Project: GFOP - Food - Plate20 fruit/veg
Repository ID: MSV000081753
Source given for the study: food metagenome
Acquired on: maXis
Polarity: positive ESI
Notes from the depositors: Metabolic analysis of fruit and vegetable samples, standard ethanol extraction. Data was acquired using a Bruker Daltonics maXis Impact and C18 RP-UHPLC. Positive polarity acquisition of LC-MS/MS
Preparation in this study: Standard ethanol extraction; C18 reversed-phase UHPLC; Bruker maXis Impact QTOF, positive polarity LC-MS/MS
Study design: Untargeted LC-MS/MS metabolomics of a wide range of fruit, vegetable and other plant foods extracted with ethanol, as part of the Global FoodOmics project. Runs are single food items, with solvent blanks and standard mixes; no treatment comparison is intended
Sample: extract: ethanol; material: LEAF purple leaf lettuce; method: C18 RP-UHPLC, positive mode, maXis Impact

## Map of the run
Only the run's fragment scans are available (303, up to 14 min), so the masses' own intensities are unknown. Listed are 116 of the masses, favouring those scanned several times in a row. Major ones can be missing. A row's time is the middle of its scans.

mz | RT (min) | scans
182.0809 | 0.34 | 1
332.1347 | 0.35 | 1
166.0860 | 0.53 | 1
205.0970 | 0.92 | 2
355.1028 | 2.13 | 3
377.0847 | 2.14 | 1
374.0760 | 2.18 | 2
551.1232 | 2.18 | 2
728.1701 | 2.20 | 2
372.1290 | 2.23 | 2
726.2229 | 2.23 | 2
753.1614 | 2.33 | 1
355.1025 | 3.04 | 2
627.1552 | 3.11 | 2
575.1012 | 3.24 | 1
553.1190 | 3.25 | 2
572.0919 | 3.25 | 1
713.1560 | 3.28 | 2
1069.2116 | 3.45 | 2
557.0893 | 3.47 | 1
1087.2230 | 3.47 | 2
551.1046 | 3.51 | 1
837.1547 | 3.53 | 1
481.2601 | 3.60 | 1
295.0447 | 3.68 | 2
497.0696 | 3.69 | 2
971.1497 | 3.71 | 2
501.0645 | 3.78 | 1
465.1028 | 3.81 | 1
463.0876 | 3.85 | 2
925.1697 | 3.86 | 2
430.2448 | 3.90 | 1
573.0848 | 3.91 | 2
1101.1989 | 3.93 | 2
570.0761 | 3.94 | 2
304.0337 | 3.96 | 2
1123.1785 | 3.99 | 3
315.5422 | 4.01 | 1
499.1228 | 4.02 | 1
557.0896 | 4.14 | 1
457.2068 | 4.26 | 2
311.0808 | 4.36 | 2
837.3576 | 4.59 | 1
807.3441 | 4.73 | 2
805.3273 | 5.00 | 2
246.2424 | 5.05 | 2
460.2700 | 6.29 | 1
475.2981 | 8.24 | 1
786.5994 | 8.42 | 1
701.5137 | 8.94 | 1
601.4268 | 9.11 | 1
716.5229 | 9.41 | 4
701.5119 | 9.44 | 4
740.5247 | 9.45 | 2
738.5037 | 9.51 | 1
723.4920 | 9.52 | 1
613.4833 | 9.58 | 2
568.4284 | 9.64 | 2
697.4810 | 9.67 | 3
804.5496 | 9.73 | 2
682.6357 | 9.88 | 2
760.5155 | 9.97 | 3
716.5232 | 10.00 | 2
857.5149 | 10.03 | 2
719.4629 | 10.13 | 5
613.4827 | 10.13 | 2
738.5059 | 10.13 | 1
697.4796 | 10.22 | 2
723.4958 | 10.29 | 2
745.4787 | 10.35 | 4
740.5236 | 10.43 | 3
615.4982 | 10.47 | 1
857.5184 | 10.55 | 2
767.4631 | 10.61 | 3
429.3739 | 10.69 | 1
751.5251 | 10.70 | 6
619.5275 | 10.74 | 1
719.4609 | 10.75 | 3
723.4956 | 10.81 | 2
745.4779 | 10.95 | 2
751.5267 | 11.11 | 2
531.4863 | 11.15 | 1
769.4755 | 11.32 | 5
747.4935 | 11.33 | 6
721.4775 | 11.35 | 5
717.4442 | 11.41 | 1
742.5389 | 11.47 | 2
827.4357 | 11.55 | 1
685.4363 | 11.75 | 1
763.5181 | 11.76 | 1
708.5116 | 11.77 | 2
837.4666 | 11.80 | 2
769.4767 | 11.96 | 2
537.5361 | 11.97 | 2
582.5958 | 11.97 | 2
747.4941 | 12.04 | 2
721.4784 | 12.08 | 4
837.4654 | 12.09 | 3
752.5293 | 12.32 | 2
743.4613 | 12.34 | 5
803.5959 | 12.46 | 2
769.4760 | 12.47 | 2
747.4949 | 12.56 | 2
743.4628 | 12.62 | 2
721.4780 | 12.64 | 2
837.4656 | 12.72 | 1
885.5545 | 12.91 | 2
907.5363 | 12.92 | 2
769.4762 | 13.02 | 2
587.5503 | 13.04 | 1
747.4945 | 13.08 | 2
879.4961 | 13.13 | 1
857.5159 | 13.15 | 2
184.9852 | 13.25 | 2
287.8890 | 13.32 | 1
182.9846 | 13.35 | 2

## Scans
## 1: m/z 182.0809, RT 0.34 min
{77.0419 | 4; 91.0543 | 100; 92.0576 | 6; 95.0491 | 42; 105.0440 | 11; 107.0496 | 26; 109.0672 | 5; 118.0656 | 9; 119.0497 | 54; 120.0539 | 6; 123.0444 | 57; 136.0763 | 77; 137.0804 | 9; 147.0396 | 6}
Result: Level 2: Tyrosine | C9H11NO3 | [M+H]+ | NC(Cc1ccc(O)cc1)C(=O)O.
Fragment ions: 91.0543 C7H7+ benzyl/tropylium; 95.0491 C6H7O+ (*c1ccc(O)cc1); 107.0496 C7H7O+ hydroxybenzyl; 119.0497 C8H7O+ (CH5NO2 lost); 123.0444 C7H7O2+ (C2H5NO lost); 136.0763 C8H10NO+ tyrosine immonium

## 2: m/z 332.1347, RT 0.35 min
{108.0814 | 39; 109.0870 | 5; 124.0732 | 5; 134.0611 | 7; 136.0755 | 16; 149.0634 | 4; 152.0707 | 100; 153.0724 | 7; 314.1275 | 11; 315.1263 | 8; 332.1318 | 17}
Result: [M+H]+ of C14H21NO8; a weak lead is Pyridoxine + O-Hex, Cc1ncc(COC2OC(CO)C(O)C(O)C2O)c(CO)c1O or something close to it. Confidence 0.66.
Fragment ions: 108.0814 C7H10N+; 136.0755 C8H10NO+; 152.0707 C8H10NO2+; 332.1318 C14H22NO8+ precursor
Candidates for C14H21NO8 [M+H]+, with the chance of each: Pyridoxine + O-Hex, Cc1ncc(COC2OC(CO)C(O)C(O)C2O)c(CO)c1O (0.24); Cc1ncc(COCC2OC(O)C(O)C(O)C2O)c(CO)c1O (0.06); Cc1ncc(COC2(CO)OC(CO)C(O)C2O)c(CO)c1O (0.04); none of these (0.66)

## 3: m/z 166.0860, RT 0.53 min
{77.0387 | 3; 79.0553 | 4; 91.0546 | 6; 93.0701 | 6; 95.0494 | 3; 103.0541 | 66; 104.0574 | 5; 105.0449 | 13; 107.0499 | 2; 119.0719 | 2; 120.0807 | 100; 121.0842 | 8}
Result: C9H11NO2, seen as [M+H]+. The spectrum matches Phenylalanine, NC(Cc1ccccc1)C(=O)O (MSI level 2).
Fragment ions: 91.0546 C7H7+ benzyl/tropylium; 93.0701 C7H9+ (*Cc1ccccc1); 95.0494 C6H7O+ (C3H5NO lost); 103.0541 C8H7+ (CH5NO2 lost); 120.0807 C8H10N+ phenylalanine immonium

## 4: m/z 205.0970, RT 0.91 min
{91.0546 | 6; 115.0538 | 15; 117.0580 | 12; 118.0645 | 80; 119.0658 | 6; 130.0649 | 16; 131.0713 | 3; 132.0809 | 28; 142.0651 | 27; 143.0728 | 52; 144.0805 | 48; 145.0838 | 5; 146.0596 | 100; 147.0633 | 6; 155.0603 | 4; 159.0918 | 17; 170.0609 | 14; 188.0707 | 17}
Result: C11H12N2O2, seen as [M+H]+. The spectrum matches Tryptophan, NC(Cc1c[nH]c2ccccc12)C(=O)O (MSI level 2).
Fragment ions: 91.0546 C7H7+; 115.0538 C9H7+ (C2H6N2O2 lost); 117.0580 C8H7N+•; 118.0645 C8H8N+ (*c1c[nH]c2ccccc12); 130.0649 C9H8N+ indolylmethyl (quinolinium); 132.0809 C9H10N+ (*Cc1c[nH]c2ccccc12); 142.0651 C10H8N+ (CH5NO2 lost); 143.0728 C10H9N+•; 144.0805 C10H10N+ (CH3NO2 lost); 146.0596 C9H8NO+ (C2H5NO lost); 159.0918 C10H11N2+ tryptophan immonium; 188.0707 C11H10NO2+ (NH3 lost)

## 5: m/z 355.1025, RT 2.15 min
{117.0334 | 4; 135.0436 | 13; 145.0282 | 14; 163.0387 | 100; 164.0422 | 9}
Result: Chlorogenic Acid, C16H18O9, [M+H]+, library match (level 2). SMILES O=C(C=Cc1ccc(O)c(O)c1)OC1CC(O)(C(=O)O)CC(O)C1O Could also be Cryptochlorogenic acid (O=C(C=Cc1ccc(O)c(O)c1)OC1C(O)CC(O)(C(=O)O)CC1O).
Fragment ions: 117.0334 C8H5O+; 135.0436 C8H7O2+; 145.0282 C9H5O2+; 163.0387 C9H7O3+

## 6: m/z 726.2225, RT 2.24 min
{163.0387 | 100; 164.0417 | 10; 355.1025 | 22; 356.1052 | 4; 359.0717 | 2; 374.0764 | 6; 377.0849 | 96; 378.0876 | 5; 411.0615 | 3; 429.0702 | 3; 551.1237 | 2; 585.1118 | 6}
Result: [2M+NH4]+ of C16H18O9; a weak lead is Chlorogenic Acid, O=C(C=Cc1ccc(O)c(O)c1)OC1CC(O)(C(=O)O)CC(O)C1O or something close to it. Another ion of the same compound would help confirm this. Confidence 0.58.
Fragment ions: 163.0387 C9H7O3+; 355.1025 C16H19O9+; 377.0849 C18H17O9+

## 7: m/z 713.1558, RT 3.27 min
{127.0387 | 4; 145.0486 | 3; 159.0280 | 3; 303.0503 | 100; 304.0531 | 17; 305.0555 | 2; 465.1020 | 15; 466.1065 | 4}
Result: [M+H]+ of C30H32O20; a weak lead is O=C(O)CC(=O)OCC1OC(Oc2c(-c3ccc(OC4OC(CO)C(O)C(O)C4O)c(O)c3)oc3cc(O)cc(O)c3c2=O)C(O)C(O)C1O or something close to it. Confidence 0.53.
Fragment ions: 303.0503 C15H11O7+; 465.1020 C21H21O12+
Candidates for C30H32O20 [M+H]+, with the chance of each: O=C(O)CC(=O)OCC1OC(Oc2c(-c3ccc(OC4OC(CO)C(O)C(O)C4O)c(O)c3)oc3cc(O)cc(O)c3c2=O)C(O)C(O)C1O (0.13); none of these (0.87)

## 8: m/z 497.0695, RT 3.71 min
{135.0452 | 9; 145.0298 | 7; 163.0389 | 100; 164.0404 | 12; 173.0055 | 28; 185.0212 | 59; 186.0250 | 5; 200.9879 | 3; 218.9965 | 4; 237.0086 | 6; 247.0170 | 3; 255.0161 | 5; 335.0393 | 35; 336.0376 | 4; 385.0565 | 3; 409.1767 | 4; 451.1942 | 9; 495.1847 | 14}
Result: C22H18O12, seen as [M+Na]+; assigned to Chicoric acid, O=C(C=Cc1ccc(O)c(O)c1)OC(C(=O)O)C(OC(=O)C=Cc1ccc(O)c(O)c1)C(=O)O. Confidence 0.91.
Fragment ions: 163.0389 C9H7O3+ caffeoyl acylium; 173.0055 C4H6NaO6+; 185.0212 C9H6NaO3+; 335.0393 C15H11O9+
Candidates for C22H18O12 [M+Na]+, with the chance of each: Chicoric acid, O=C(C=Cc1ccc(O)c(O)c1)OC(C(=O)O)C(OC(=O)C=Cc1ccc(O)c(O)c1)C(=O)O (0.91); none of these (0.09)

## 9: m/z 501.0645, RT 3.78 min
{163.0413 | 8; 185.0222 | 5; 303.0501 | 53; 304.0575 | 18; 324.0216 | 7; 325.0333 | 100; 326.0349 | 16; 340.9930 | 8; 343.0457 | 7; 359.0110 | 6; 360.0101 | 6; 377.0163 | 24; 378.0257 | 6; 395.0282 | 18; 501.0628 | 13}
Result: [M+Na]+ of C21H18O13; a weak lead is Quercetin-3-O-glucuronide, O=C(O)C1OC(Oc2c(-c3ccc(O)c(O)c3)oc3cc(O)cc(O)c3c2=O)C(O)C(O)C1O or something close to it. Confidence 0.62.
Fragment ions: 303.0501 C15H11O7+; 304.0575 C15H12O7+•; 325.0333 C17H9O7+; 343.0457 C17H11O8+; 501.0628 C21H18NaO13+ precursor
Candidates for C21H18O13 [M+Na]+, with the chance of each: Quercetin-3-O-glucuronide, O=C(O)C1OC(Oc2c(-c3ccc(O)c(O)c3)oc3cc(O)cc(O)c3c2=O)C(O)C(O)C1O (0.30); Hypolaetin 8-glucuronide, O=C(O)C1OC(Oc2c(O)cc(O)c3c(=O)cc(-c4ccc(O)c(O)c4)oc23)C(O)C(O)C1O (0.07); O=C(O)C1OC(Oc2cc3oc(-c4ccc(O)c(O)c4)cc(=O)c3c(O)c2O)C(O)C(O)C1O (0.05); none of these (0.58)

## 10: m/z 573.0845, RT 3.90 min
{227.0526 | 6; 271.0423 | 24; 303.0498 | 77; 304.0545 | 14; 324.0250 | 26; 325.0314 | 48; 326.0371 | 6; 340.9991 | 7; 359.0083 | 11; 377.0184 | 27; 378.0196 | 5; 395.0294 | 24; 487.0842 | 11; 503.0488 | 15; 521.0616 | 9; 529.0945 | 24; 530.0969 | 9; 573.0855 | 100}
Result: [M+Na]+ of C24H22O15; probably Quercetin 3-O-malonylglucoside, O=C(O)CC(=O)OCC1OC(Oc2c(-c3ccc(O)c(O)c3)oc3cc(O)cc(O)c3c2=O)C(O)C(O)C1O or a near isomer. Confidence 0.88.
Fragment ions: 227.0526 C8H12NaO6+; 271.0423 C9H12NaO8+; 303.0498 C15H11O7+; 325.0314 C15H10NaO7+; 340.9991 C9H9O14+; 359.0083 C9H11O15+; 487.0842 C21H20NaO12+ (C3H2O3 lost); 529.0945 C23H22NaO13+ (CO2 lost); 573.0855 C24H22NaO15+ precursor

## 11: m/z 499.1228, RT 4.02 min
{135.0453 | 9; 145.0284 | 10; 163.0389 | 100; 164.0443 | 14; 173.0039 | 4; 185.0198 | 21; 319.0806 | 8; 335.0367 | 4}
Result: [M+H-H2O]+ of C25H24O12; best candidate, uncertain: Isochlorogenic acid A, O=C(C=Cc1ccc(O)c(O)c1)OC1CC(O)(C(=O)O)CC(OC(=O)C=Cc2ccc(O)c(O)c2)C1O. Confidence 0.63. Class: Organooxygen compounds.
Fragment ions: 145.0284 C9H5O2+; 163.0389 C9H7O3+; 319.0806 C16H15O7+
Candidates, with the chance of each: Isochlorogenic acid A, O=C(C=Cc1ccc(O)c(O)c1)OC1CC(O)(C(=O)O)CC(OC(=O)C=Cc2ccc(O)c(O)c2)C1O as [M+H-H2O]+ (0.63); 3,4-di-O-caffeoylquinic acid, O=C(C=Cc1ccc(O)c(O)c1)OC1CC(O)(C(=O)O)CC(O)C1OC(=O)C=Cc1ccc(O)c(O)c1 as [M+H-H2O]+ (0.06); Cynarin, O=C(C=Cc1ccc(O)c(O)c1)OC1CC(OC(=O)C=Cc2ccc(O)c(O)c2)(C(=O)O)CC(O)C1O as [M+H-H2O]+ (0.06); 3,4-Dicaffeoyl-1,5-quinolactone, O=C(C=Cc1ccc(O)c(O)c1)OC1CC2(O)CC(OC2=O)C1OC(=O)C=Cc1ccc(O)c(O)c1 as [M+H]+ (0.05); none of these (0.20)

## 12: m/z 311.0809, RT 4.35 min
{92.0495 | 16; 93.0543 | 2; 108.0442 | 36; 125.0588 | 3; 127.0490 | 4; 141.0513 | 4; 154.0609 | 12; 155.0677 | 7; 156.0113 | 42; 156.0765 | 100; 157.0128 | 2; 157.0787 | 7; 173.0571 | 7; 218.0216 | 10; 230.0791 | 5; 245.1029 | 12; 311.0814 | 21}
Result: Likely Sulfadimethoxine, COc1cc(NS(=O)(=O)c2ccc(N)cc2)nc(OC)n1 (C12H14N4O4S, [M+H]+). Confidence 0.79. Class: Benzene and substituted derivatives.
Fragment ions: 92.0495 C6H6N+ (*c1ccc(N)cc1); 108.0442 C6H6NO+; 154.0609 C6H8N3O2+ (*Nc1cc(OC)nc(OC)n1); 156.0113 C6H6NO2S+ (*S(=O)(=O)c1ccc(N)cc1); 156.0765 C6H10N3O2+ (*Nc1cc(OC)nc(OC)n1); 245.1029 C12H13N4O2+ (H2O2S lost); 311.0814 C12H15N4O4S+ precursor
Candidates for C12H14N4O4S [M+H]+, with the chance of each: Sulfadimethoxine, COc1cc(NS(=O)(=O)c2ccc(N)cc2)nc(OC)n1 (0.79); sulphamoprine, COc1cc(OC)nc(NS(=O)(=O)c2ccc(N)cc2)n1 (0.09); Sulfadoxine, COc1ncnc(NS(=O)(=O)c2ccc(N)cc2)c1OC (0.05); none of these (0.07)

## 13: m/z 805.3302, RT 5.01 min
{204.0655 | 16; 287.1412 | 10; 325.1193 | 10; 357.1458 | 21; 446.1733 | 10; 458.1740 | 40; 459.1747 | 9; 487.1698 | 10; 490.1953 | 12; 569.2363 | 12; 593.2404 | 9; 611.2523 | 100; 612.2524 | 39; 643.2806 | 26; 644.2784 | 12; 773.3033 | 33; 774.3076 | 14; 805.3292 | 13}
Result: C41H48N4O13, [M+H]+: Ep-PxB-5 or an isomer (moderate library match). C=CC1=C(C)C(=Cc2[nH]c(C3c4[nH]c(Cc5[nH]c(C=O)c(C)c5CCOC5OC(CO)C(O)C(O)C5O)c(C)c4C(=O)C3C(=O)OC)c(CCC(=O)O)c2C)NC1=O.
Fragment ions: 204.0655 C11H10NO3+; 357.1458 C22H19N3O2+•; 446.1733 C30H24NO3+; 458.1740 C31H24NO3+; 487.1698 C24H27N2O9+; 490.1953 C27H28N3O6+; 611.2523 C39H35N2O5+; 773.3033 C40H45N4O12+ (CH4O lost); 805.3292 C41H49N4O13+ precursor

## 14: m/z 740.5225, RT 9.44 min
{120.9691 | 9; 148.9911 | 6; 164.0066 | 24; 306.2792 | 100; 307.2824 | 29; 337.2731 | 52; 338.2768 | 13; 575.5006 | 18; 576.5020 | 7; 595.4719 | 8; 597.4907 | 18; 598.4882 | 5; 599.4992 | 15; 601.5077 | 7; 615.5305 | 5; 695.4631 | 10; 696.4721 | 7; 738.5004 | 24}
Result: [M+H]+ of C41H74NO8P; a weak lead is LNAPE 18:2/N-18:2, CCCCCC=CCC=CCCCCCCCC(=O)NCCOP(=O)(O)OCC(O)COC(=O)CCCCCCCC=CCC=CCCCCC or something close to it. Confidence 0.68.
Fragment ions: 120.9691 C2H2O4P+; 306.2792 C20H36NO+; 337.2731 C21H37O3+; 575.5006 C37H67O4+; 595.4719 C39H63O4+; 695.4631 C39H68O8P+ (C2H7N lost)

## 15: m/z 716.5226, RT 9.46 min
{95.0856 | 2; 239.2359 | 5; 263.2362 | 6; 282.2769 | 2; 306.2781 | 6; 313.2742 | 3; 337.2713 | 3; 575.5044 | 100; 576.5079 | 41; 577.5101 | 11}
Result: Fragments are those of a phosphatidylethanolamine. Mass fits PE 34:2, C39H74NO8P, as [M+H]+.
Fragment ions: 239.2359 C16H31O+; 263.2362 C18H31O+; 306.2781 C20H36NO+; 575.5044 C37H67O4+

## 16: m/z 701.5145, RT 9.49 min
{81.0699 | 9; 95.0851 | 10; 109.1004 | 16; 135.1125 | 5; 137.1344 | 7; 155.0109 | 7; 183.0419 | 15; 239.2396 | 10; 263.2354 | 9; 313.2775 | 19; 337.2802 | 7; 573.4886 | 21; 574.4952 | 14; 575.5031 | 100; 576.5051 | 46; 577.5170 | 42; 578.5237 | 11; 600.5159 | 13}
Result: [M+H]+ of C39H73O8P; a weak lead is 1-palmitoyl-2-linoleoyl-glycero-3-phosphoethanol, CCCCCC=CCC=CCCCCCCCC(=O)OC(COC(=O)CCCCCCCCCCCCCCC)COP(=O)(O)OCC or something close to it. Confidence 0.54.
Fragment ions: 81.0699 C6H9+; 95.0851 C7H11+; 109.1004 C8H13+; 155.0109 C3H8O5P+; 183.0419 C5H12O5P+; 573.4886 C37H65O4+; 574.4952 C37H66O4+•; 575.5031 C37H67O4+; 577.5170 C37H69O4+

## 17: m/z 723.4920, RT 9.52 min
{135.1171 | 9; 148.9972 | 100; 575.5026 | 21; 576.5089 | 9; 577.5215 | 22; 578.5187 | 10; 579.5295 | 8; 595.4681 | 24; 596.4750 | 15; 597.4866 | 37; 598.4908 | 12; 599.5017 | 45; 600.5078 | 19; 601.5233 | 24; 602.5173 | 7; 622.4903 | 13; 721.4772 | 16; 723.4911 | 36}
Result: Comes out with scan 16, and the two masses fit one molecule, C39H73O8P, as [M+H]+ there and [M+Na]+ here. From this scan alone: [M+Na]+ of C39H73O8P; a weak lead is CCCCCC=CCC=CCCCCCCCC(=O)OCC(COP(=O)(O)OCC)OC(=O)CCCCCCCCCCCCCCC or something close to it. Another ion of the same compound would help confirm this. Confidence 0.52.
Fragment ions: 135.1171 C10H15+; 148.9972 C2H7NaO4P+; 575.5026 C37H67O4+; 599.5017 C37H68NaO4+; 723.4911 C39H73NaO8P+ precursor

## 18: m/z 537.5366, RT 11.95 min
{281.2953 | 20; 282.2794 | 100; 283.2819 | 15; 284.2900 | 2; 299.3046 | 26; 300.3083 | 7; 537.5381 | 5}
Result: [M+H]+ of C34H68N2O2; a weak lead is N-[2-(hexadecanoylamino)ethyl]hexadecanamide, CCCCCCCCCCCCCCCC(=O)NCCNC(=O)CCCCCCCCCCCCCCC or something close to it. Confidence 0.68.
Fragment ions: 281.2953 C18H37N2+; 282.2794 C18H36NO+; 299.3046 C18H39N2O+; 537.5381 C34H69N2O2+ precursor

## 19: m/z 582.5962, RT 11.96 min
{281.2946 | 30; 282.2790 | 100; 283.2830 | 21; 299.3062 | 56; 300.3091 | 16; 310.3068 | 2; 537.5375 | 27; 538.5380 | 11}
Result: [M+NH4]+ of C36H72N2O2; probably N-[2-(hexadecanoylamino)ethyl]octadecanamide, CCCCCCCCCCCCCCCCCC(=O)NCCNC(=O)CCCCCCCCCCCCCCC or a near isomer. Confidence 0.71.
Fragment ions: 281.2946 C18H37N2+; 282.2790 C18H36NO+; 299.3062 C18H39N2O+

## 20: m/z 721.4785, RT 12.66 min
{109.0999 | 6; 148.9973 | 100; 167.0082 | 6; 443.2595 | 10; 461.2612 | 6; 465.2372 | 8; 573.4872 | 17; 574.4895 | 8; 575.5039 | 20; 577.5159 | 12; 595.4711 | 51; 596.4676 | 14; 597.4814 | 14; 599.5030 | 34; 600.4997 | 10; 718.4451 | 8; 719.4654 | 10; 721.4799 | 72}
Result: CCC=CCC=CCC=CCCCCCCCC(=O)OC(COC(=O)CCCCCCCCCCCCCCC)COP(=O)(O)OCC or a close isomer (C39H71O8P, [M+Na]+). Confidence 0.90.
Fragment ions: 148.9973 C2H7NaO4P+; 167.0082 C2H9NaO5P+; 465.2372 C23H39NaO6P+; 573.4872 C37H65O4+; 575.5039 C37H67O4+; 721.4799 C39H71NaO8P+ precursor
Candidates for C39H71O8P [M+Na]+, with the chance of each: CCC=CCC=CCC=CCCCCCCCC(=O)OC(COC(=O)CCCCCCCCCCCCCCC)COP(=O)(O)OCC (0.43); CCCC=CCC=CCCCCCCCC(=O)OC(COC(=O)CCCCCCCC=CCCCCCCCC)COP(=O)(O)OCC (0.04); CCC=CCC=CCC=CCCCCCCCCCC(=O)OC(COC(=O)CCCCCCCCCCCCC)COP(=O)(O)OCC (0.03); none of these (0.50)

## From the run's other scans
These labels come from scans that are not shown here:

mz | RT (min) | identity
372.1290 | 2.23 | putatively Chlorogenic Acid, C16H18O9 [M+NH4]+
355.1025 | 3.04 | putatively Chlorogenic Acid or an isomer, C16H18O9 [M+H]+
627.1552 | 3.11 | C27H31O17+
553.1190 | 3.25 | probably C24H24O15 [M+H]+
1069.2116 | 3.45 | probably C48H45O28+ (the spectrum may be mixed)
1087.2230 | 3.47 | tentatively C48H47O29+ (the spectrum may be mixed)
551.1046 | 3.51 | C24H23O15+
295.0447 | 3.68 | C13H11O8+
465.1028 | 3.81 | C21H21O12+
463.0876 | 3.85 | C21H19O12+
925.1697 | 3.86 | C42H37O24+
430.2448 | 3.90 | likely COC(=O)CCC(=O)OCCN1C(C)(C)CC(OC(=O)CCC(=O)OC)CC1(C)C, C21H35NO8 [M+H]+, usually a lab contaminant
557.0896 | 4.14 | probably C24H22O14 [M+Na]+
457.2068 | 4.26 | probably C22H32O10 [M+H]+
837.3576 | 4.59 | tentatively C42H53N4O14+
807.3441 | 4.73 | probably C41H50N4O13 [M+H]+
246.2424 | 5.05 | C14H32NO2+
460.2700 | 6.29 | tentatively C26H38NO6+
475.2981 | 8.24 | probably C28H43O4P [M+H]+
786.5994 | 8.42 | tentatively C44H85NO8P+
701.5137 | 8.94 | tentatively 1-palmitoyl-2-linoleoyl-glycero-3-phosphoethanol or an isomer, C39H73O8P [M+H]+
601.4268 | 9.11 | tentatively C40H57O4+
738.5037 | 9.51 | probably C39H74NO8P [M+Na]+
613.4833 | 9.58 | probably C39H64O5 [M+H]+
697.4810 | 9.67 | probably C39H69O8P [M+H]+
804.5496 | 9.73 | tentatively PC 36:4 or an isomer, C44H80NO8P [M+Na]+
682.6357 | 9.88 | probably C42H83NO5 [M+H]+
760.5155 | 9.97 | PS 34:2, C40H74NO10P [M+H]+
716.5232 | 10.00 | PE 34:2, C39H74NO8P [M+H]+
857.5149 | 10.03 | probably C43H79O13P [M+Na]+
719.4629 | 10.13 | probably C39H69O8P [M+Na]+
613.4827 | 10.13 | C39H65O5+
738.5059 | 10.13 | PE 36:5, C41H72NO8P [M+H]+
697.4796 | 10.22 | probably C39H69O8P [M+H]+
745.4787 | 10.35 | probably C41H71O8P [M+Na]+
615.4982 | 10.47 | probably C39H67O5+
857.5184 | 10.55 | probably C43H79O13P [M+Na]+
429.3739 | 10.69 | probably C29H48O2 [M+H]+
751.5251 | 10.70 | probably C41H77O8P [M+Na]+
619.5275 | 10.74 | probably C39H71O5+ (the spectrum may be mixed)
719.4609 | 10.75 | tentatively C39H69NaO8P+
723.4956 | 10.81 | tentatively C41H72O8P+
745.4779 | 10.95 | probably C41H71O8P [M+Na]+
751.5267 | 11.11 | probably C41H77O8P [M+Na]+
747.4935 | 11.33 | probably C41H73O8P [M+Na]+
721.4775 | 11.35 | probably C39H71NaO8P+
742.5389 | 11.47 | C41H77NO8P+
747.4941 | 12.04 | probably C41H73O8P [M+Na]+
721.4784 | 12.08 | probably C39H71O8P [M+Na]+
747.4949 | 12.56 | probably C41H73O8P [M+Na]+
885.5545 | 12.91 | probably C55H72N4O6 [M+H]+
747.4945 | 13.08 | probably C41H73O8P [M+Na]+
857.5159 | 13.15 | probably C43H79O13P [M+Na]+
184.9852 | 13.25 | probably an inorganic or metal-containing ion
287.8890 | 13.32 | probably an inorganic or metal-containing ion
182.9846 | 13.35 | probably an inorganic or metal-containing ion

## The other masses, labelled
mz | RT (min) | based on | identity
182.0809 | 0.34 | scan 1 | putatively Tyrosine, C9H11NO3 [M+H]+
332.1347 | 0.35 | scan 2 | tentatively Pyridoxine + O-Hex or an isomer, C14H21NO8 [M+H]+
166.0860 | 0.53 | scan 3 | putatively Phenylalanine, C9H11NO2 [M+H]+
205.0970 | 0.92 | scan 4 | putatively Tryptophan, C11H12N2O2 [M+H]+
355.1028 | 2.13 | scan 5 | putatively Chlorogenic Acid or an isomer, C16H18O9 [M+H]+
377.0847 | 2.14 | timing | probably [M+Na]+ of the molecule that gives 355.1028 (putatively Chlorogenic Acid or an isomer)
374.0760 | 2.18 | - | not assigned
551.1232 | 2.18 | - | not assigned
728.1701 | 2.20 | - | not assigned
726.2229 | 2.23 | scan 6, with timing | probably [2M+NH4]+ of the molecule that gives 372.1290 (putatively Chlorogenic Acid)
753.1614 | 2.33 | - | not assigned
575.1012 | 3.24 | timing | probably [M+Na]+ of the molecule that gives 553.1190 (C24H24O15)
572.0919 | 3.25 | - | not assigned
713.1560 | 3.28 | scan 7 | tentatively O=C(O)CC(=O)OCC1OC(Oc2c(-c3ccc(OC4OC(CO)C(O)C(O)C4O)c(O)c3)oc3cc(O)cc(O)c3c2=O)C(O)C(O)C1O or an isomer, C30H32O20 [M+H]+
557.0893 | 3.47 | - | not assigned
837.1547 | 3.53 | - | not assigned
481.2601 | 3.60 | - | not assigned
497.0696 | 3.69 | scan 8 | Chicoric acid, C22H18O12 [M+Na]+
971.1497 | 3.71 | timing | probably [2M+Na]+ of the molecule that gives 497.0696 (Chicoric acid)
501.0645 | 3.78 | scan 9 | tentatively Quercetin-3-O-glucuronide or an isomer, C21H18O13 [M+Na]+
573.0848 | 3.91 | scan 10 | likely Quercetin 3-O-malonylglucoside or an isomer, C24H22O15 [M+Na]+
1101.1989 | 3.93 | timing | probably [2M+H]+ of the molecule that gives 573.0848 (likely Quercetin 3-O-malonylglucoside or an isomer)
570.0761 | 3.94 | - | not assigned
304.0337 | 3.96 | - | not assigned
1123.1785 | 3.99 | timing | probably [2M+Na]+ of the molecule that gives 573.0848 (likely Quercetin 3-O-malonylglucoside or an isomer)
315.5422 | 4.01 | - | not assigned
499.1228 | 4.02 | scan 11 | tentatively Isochlorogenic acid A, C25H24O12 [M+H-H2O]+
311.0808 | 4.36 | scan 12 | likely Sulfadimethoxine, C12H14N4O4S [M+H]+, often an added standard
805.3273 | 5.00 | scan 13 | tentatively Ep-PxB-5 or an isomer, C41H48N4O13 [M+H]+
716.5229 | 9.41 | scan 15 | PE 34:2, C39H74NO8P [M+H]+
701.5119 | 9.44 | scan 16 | tentatively 1-palmitoyl-2-linoleoyl-glycero-3-phosphoethanol or an isomer, C39H73O8P [M+H]+
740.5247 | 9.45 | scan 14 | tentatively LNAPE 18:2/N-18:2 or an isomer, C41H74NO8P [M+H]+
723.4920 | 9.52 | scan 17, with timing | tentatively CCCCCC=CCC=CCCCCCCCC(=O)OCC(COP(=O)(O)OCC)OC(=O)CCCCCCCCCCCCCCC or an isomer, C39H73O8P [M+Na]+, though it may just be [M+Na]+ of the molecule that gives 701.5119 (C39H73O8P)
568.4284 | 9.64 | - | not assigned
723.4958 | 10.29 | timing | probably [M+H]+ of the molecule that gives 745.4787 (C41H71O8P)
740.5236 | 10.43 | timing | probably [M+NH4]+ of the molecule that gives 745.4787 (C41H71O8P)
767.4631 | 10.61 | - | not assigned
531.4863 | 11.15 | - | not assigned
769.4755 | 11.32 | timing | probably [M+2Na-H]+ of the molecule that gives 747.4935 (C41H73O8P)
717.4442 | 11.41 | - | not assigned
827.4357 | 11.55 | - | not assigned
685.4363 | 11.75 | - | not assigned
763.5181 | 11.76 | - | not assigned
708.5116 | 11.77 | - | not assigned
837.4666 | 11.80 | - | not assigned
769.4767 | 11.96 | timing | probably [M+2Na-H]+ of the molecule that gives 747.4941 (C41H73O8P)
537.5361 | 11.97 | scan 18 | tentatively N-[2-(hexadecanoylamino)ethyl]hexadecanamide or an isomer, C34H68N2O2 [M+H]+, usually a lab contaminant
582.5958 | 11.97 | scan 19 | likely N-[2-(hexadecanoylamino)ethyl]octadecanamide or an isomer, C36H72N2O2 [M+NH4]+, usually a lab contaminant
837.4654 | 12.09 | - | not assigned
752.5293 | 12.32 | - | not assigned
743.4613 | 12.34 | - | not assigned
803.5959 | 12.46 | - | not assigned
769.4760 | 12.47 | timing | probably [M+2Na-H]+ of the molecule that gives 747.4949 (C41H73O8P)
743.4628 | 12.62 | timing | probably [M+2Na-H]+ of the molecule that gives 721.4780 (C39H71O8P)
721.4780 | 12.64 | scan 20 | CCC=CCC=CCC=CCCCCCCCC(=O)OC(COC(=O)CCCCCCCCCCCCCCC)COP(=O)(O)OCC or an isomer, C39H71O8P [M+Na]+
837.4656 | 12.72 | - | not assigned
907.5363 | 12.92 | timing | probably [M+Na]+ of the molecule that gives 885.5545 (C55H72N4O6)
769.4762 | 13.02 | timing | probably [M+2Na-H]+ of the molecule that gives 747.4945 (C41H73O8P)
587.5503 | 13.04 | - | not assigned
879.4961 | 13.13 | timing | probably [M+2Na-H]+ of the molecule that gives 857.5159 (C43H79O13P)

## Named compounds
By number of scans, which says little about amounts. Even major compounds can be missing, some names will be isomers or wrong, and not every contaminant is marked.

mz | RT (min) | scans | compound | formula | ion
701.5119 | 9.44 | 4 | tentatively 1-palmitoyl-2-linoleoyl-glycero-3-phosphoethanol or an isomer | C39H73O8P | [M+H]+
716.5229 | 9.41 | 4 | PE 34:2 | C39H74NO8P | [M+H]+
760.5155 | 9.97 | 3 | PS 34:2 | C40H74NO10P | [M+H]+
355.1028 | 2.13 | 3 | putatively Chlorogenic Acid or an isomer | C16H18O9 | [M+H]+
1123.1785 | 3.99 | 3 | likely Quercetin 3-O-malonylglucoside or an isomer | C24H22O15 | probably [2M+Na]+
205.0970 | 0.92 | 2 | putatively Tryptophan | C11H12N2O2 | [M+H]+
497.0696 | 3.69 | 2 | Chicoric acid | C22H18O12 | [M+Na]+
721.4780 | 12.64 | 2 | CCC=CCC=CCC=CCCCCCCCC(=O)OC(COC(=O)CCCCCCCCCCCCCCC)COP(=O)(O)OCC or an isomer | C39H71O8P | [M+Na]+
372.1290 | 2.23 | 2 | putatively Chlorogenic Acid | C16H18O9 | [M+NH4]+
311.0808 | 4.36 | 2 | likely Sulfadimethoxine, often an added standard | C12H14N4O4S | [M+H]+
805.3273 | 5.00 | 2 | tentatively Ep-PxB-5 or an isomer | C41H48N4O13 | [M+H]+
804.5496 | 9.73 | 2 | tentatively PC 36:4 or an isomer | C44H80NO8P | [M+Na]+
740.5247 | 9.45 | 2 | tentatively LNAPE 18:2/N-18:2 or an isomer | C41H74NO8P | [M+H]+
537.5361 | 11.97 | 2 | tentatively N-[2-(hexadecanoylamino)ethyl]hexadecanamide or an isomer, usually a lab contaminant | C34H68N2O2 | [M+H]+
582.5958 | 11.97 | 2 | likely N-[2-(hexadecanoylamino)ethyl]octadecanamide or an isomer, usually a lab contaminant | C36H72N2O2 | [M+NH4]+
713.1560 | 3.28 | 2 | tentatively O=C(O)CC(=O)OCC1OC(Oc2c(-c3ccc(OC4OC(CO)C(O)C(O)C4O)c(O)c3)oc3cc(O)cc(O)c3c2=O)C(O)C(O)C1O or an isomer | C30H32O20 | [M+H]+
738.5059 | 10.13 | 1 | PE 36:5 | C41H72NO8P | [M+H]+
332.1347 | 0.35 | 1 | tentatively Pyridoxine + O-Hex or an isomer | C14H21NO8 | [M+H]+
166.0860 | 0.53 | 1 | putatively Phenylalanine | C9H11NO2 | [M+H]+
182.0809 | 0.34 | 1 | putatively Tyrosine | C9H11NO3 | [M+H]+
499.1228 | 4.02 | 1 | tentatively Isochlorogenic acid A | C25H24O12 | [M+H-H2O]+
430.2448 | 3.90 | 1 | likely COC(=O)CCC(=O)OCCN1C(C)(C)CC(OC(=O)CCC(=O)OC)CC1(C)C, usually a lab contaminant | C21H35NO8 | [M+H]+
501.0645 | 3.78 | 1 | tentatively Quercetin-3-O-glucuronide or an isomer | C21H18O13 | [M+Na]+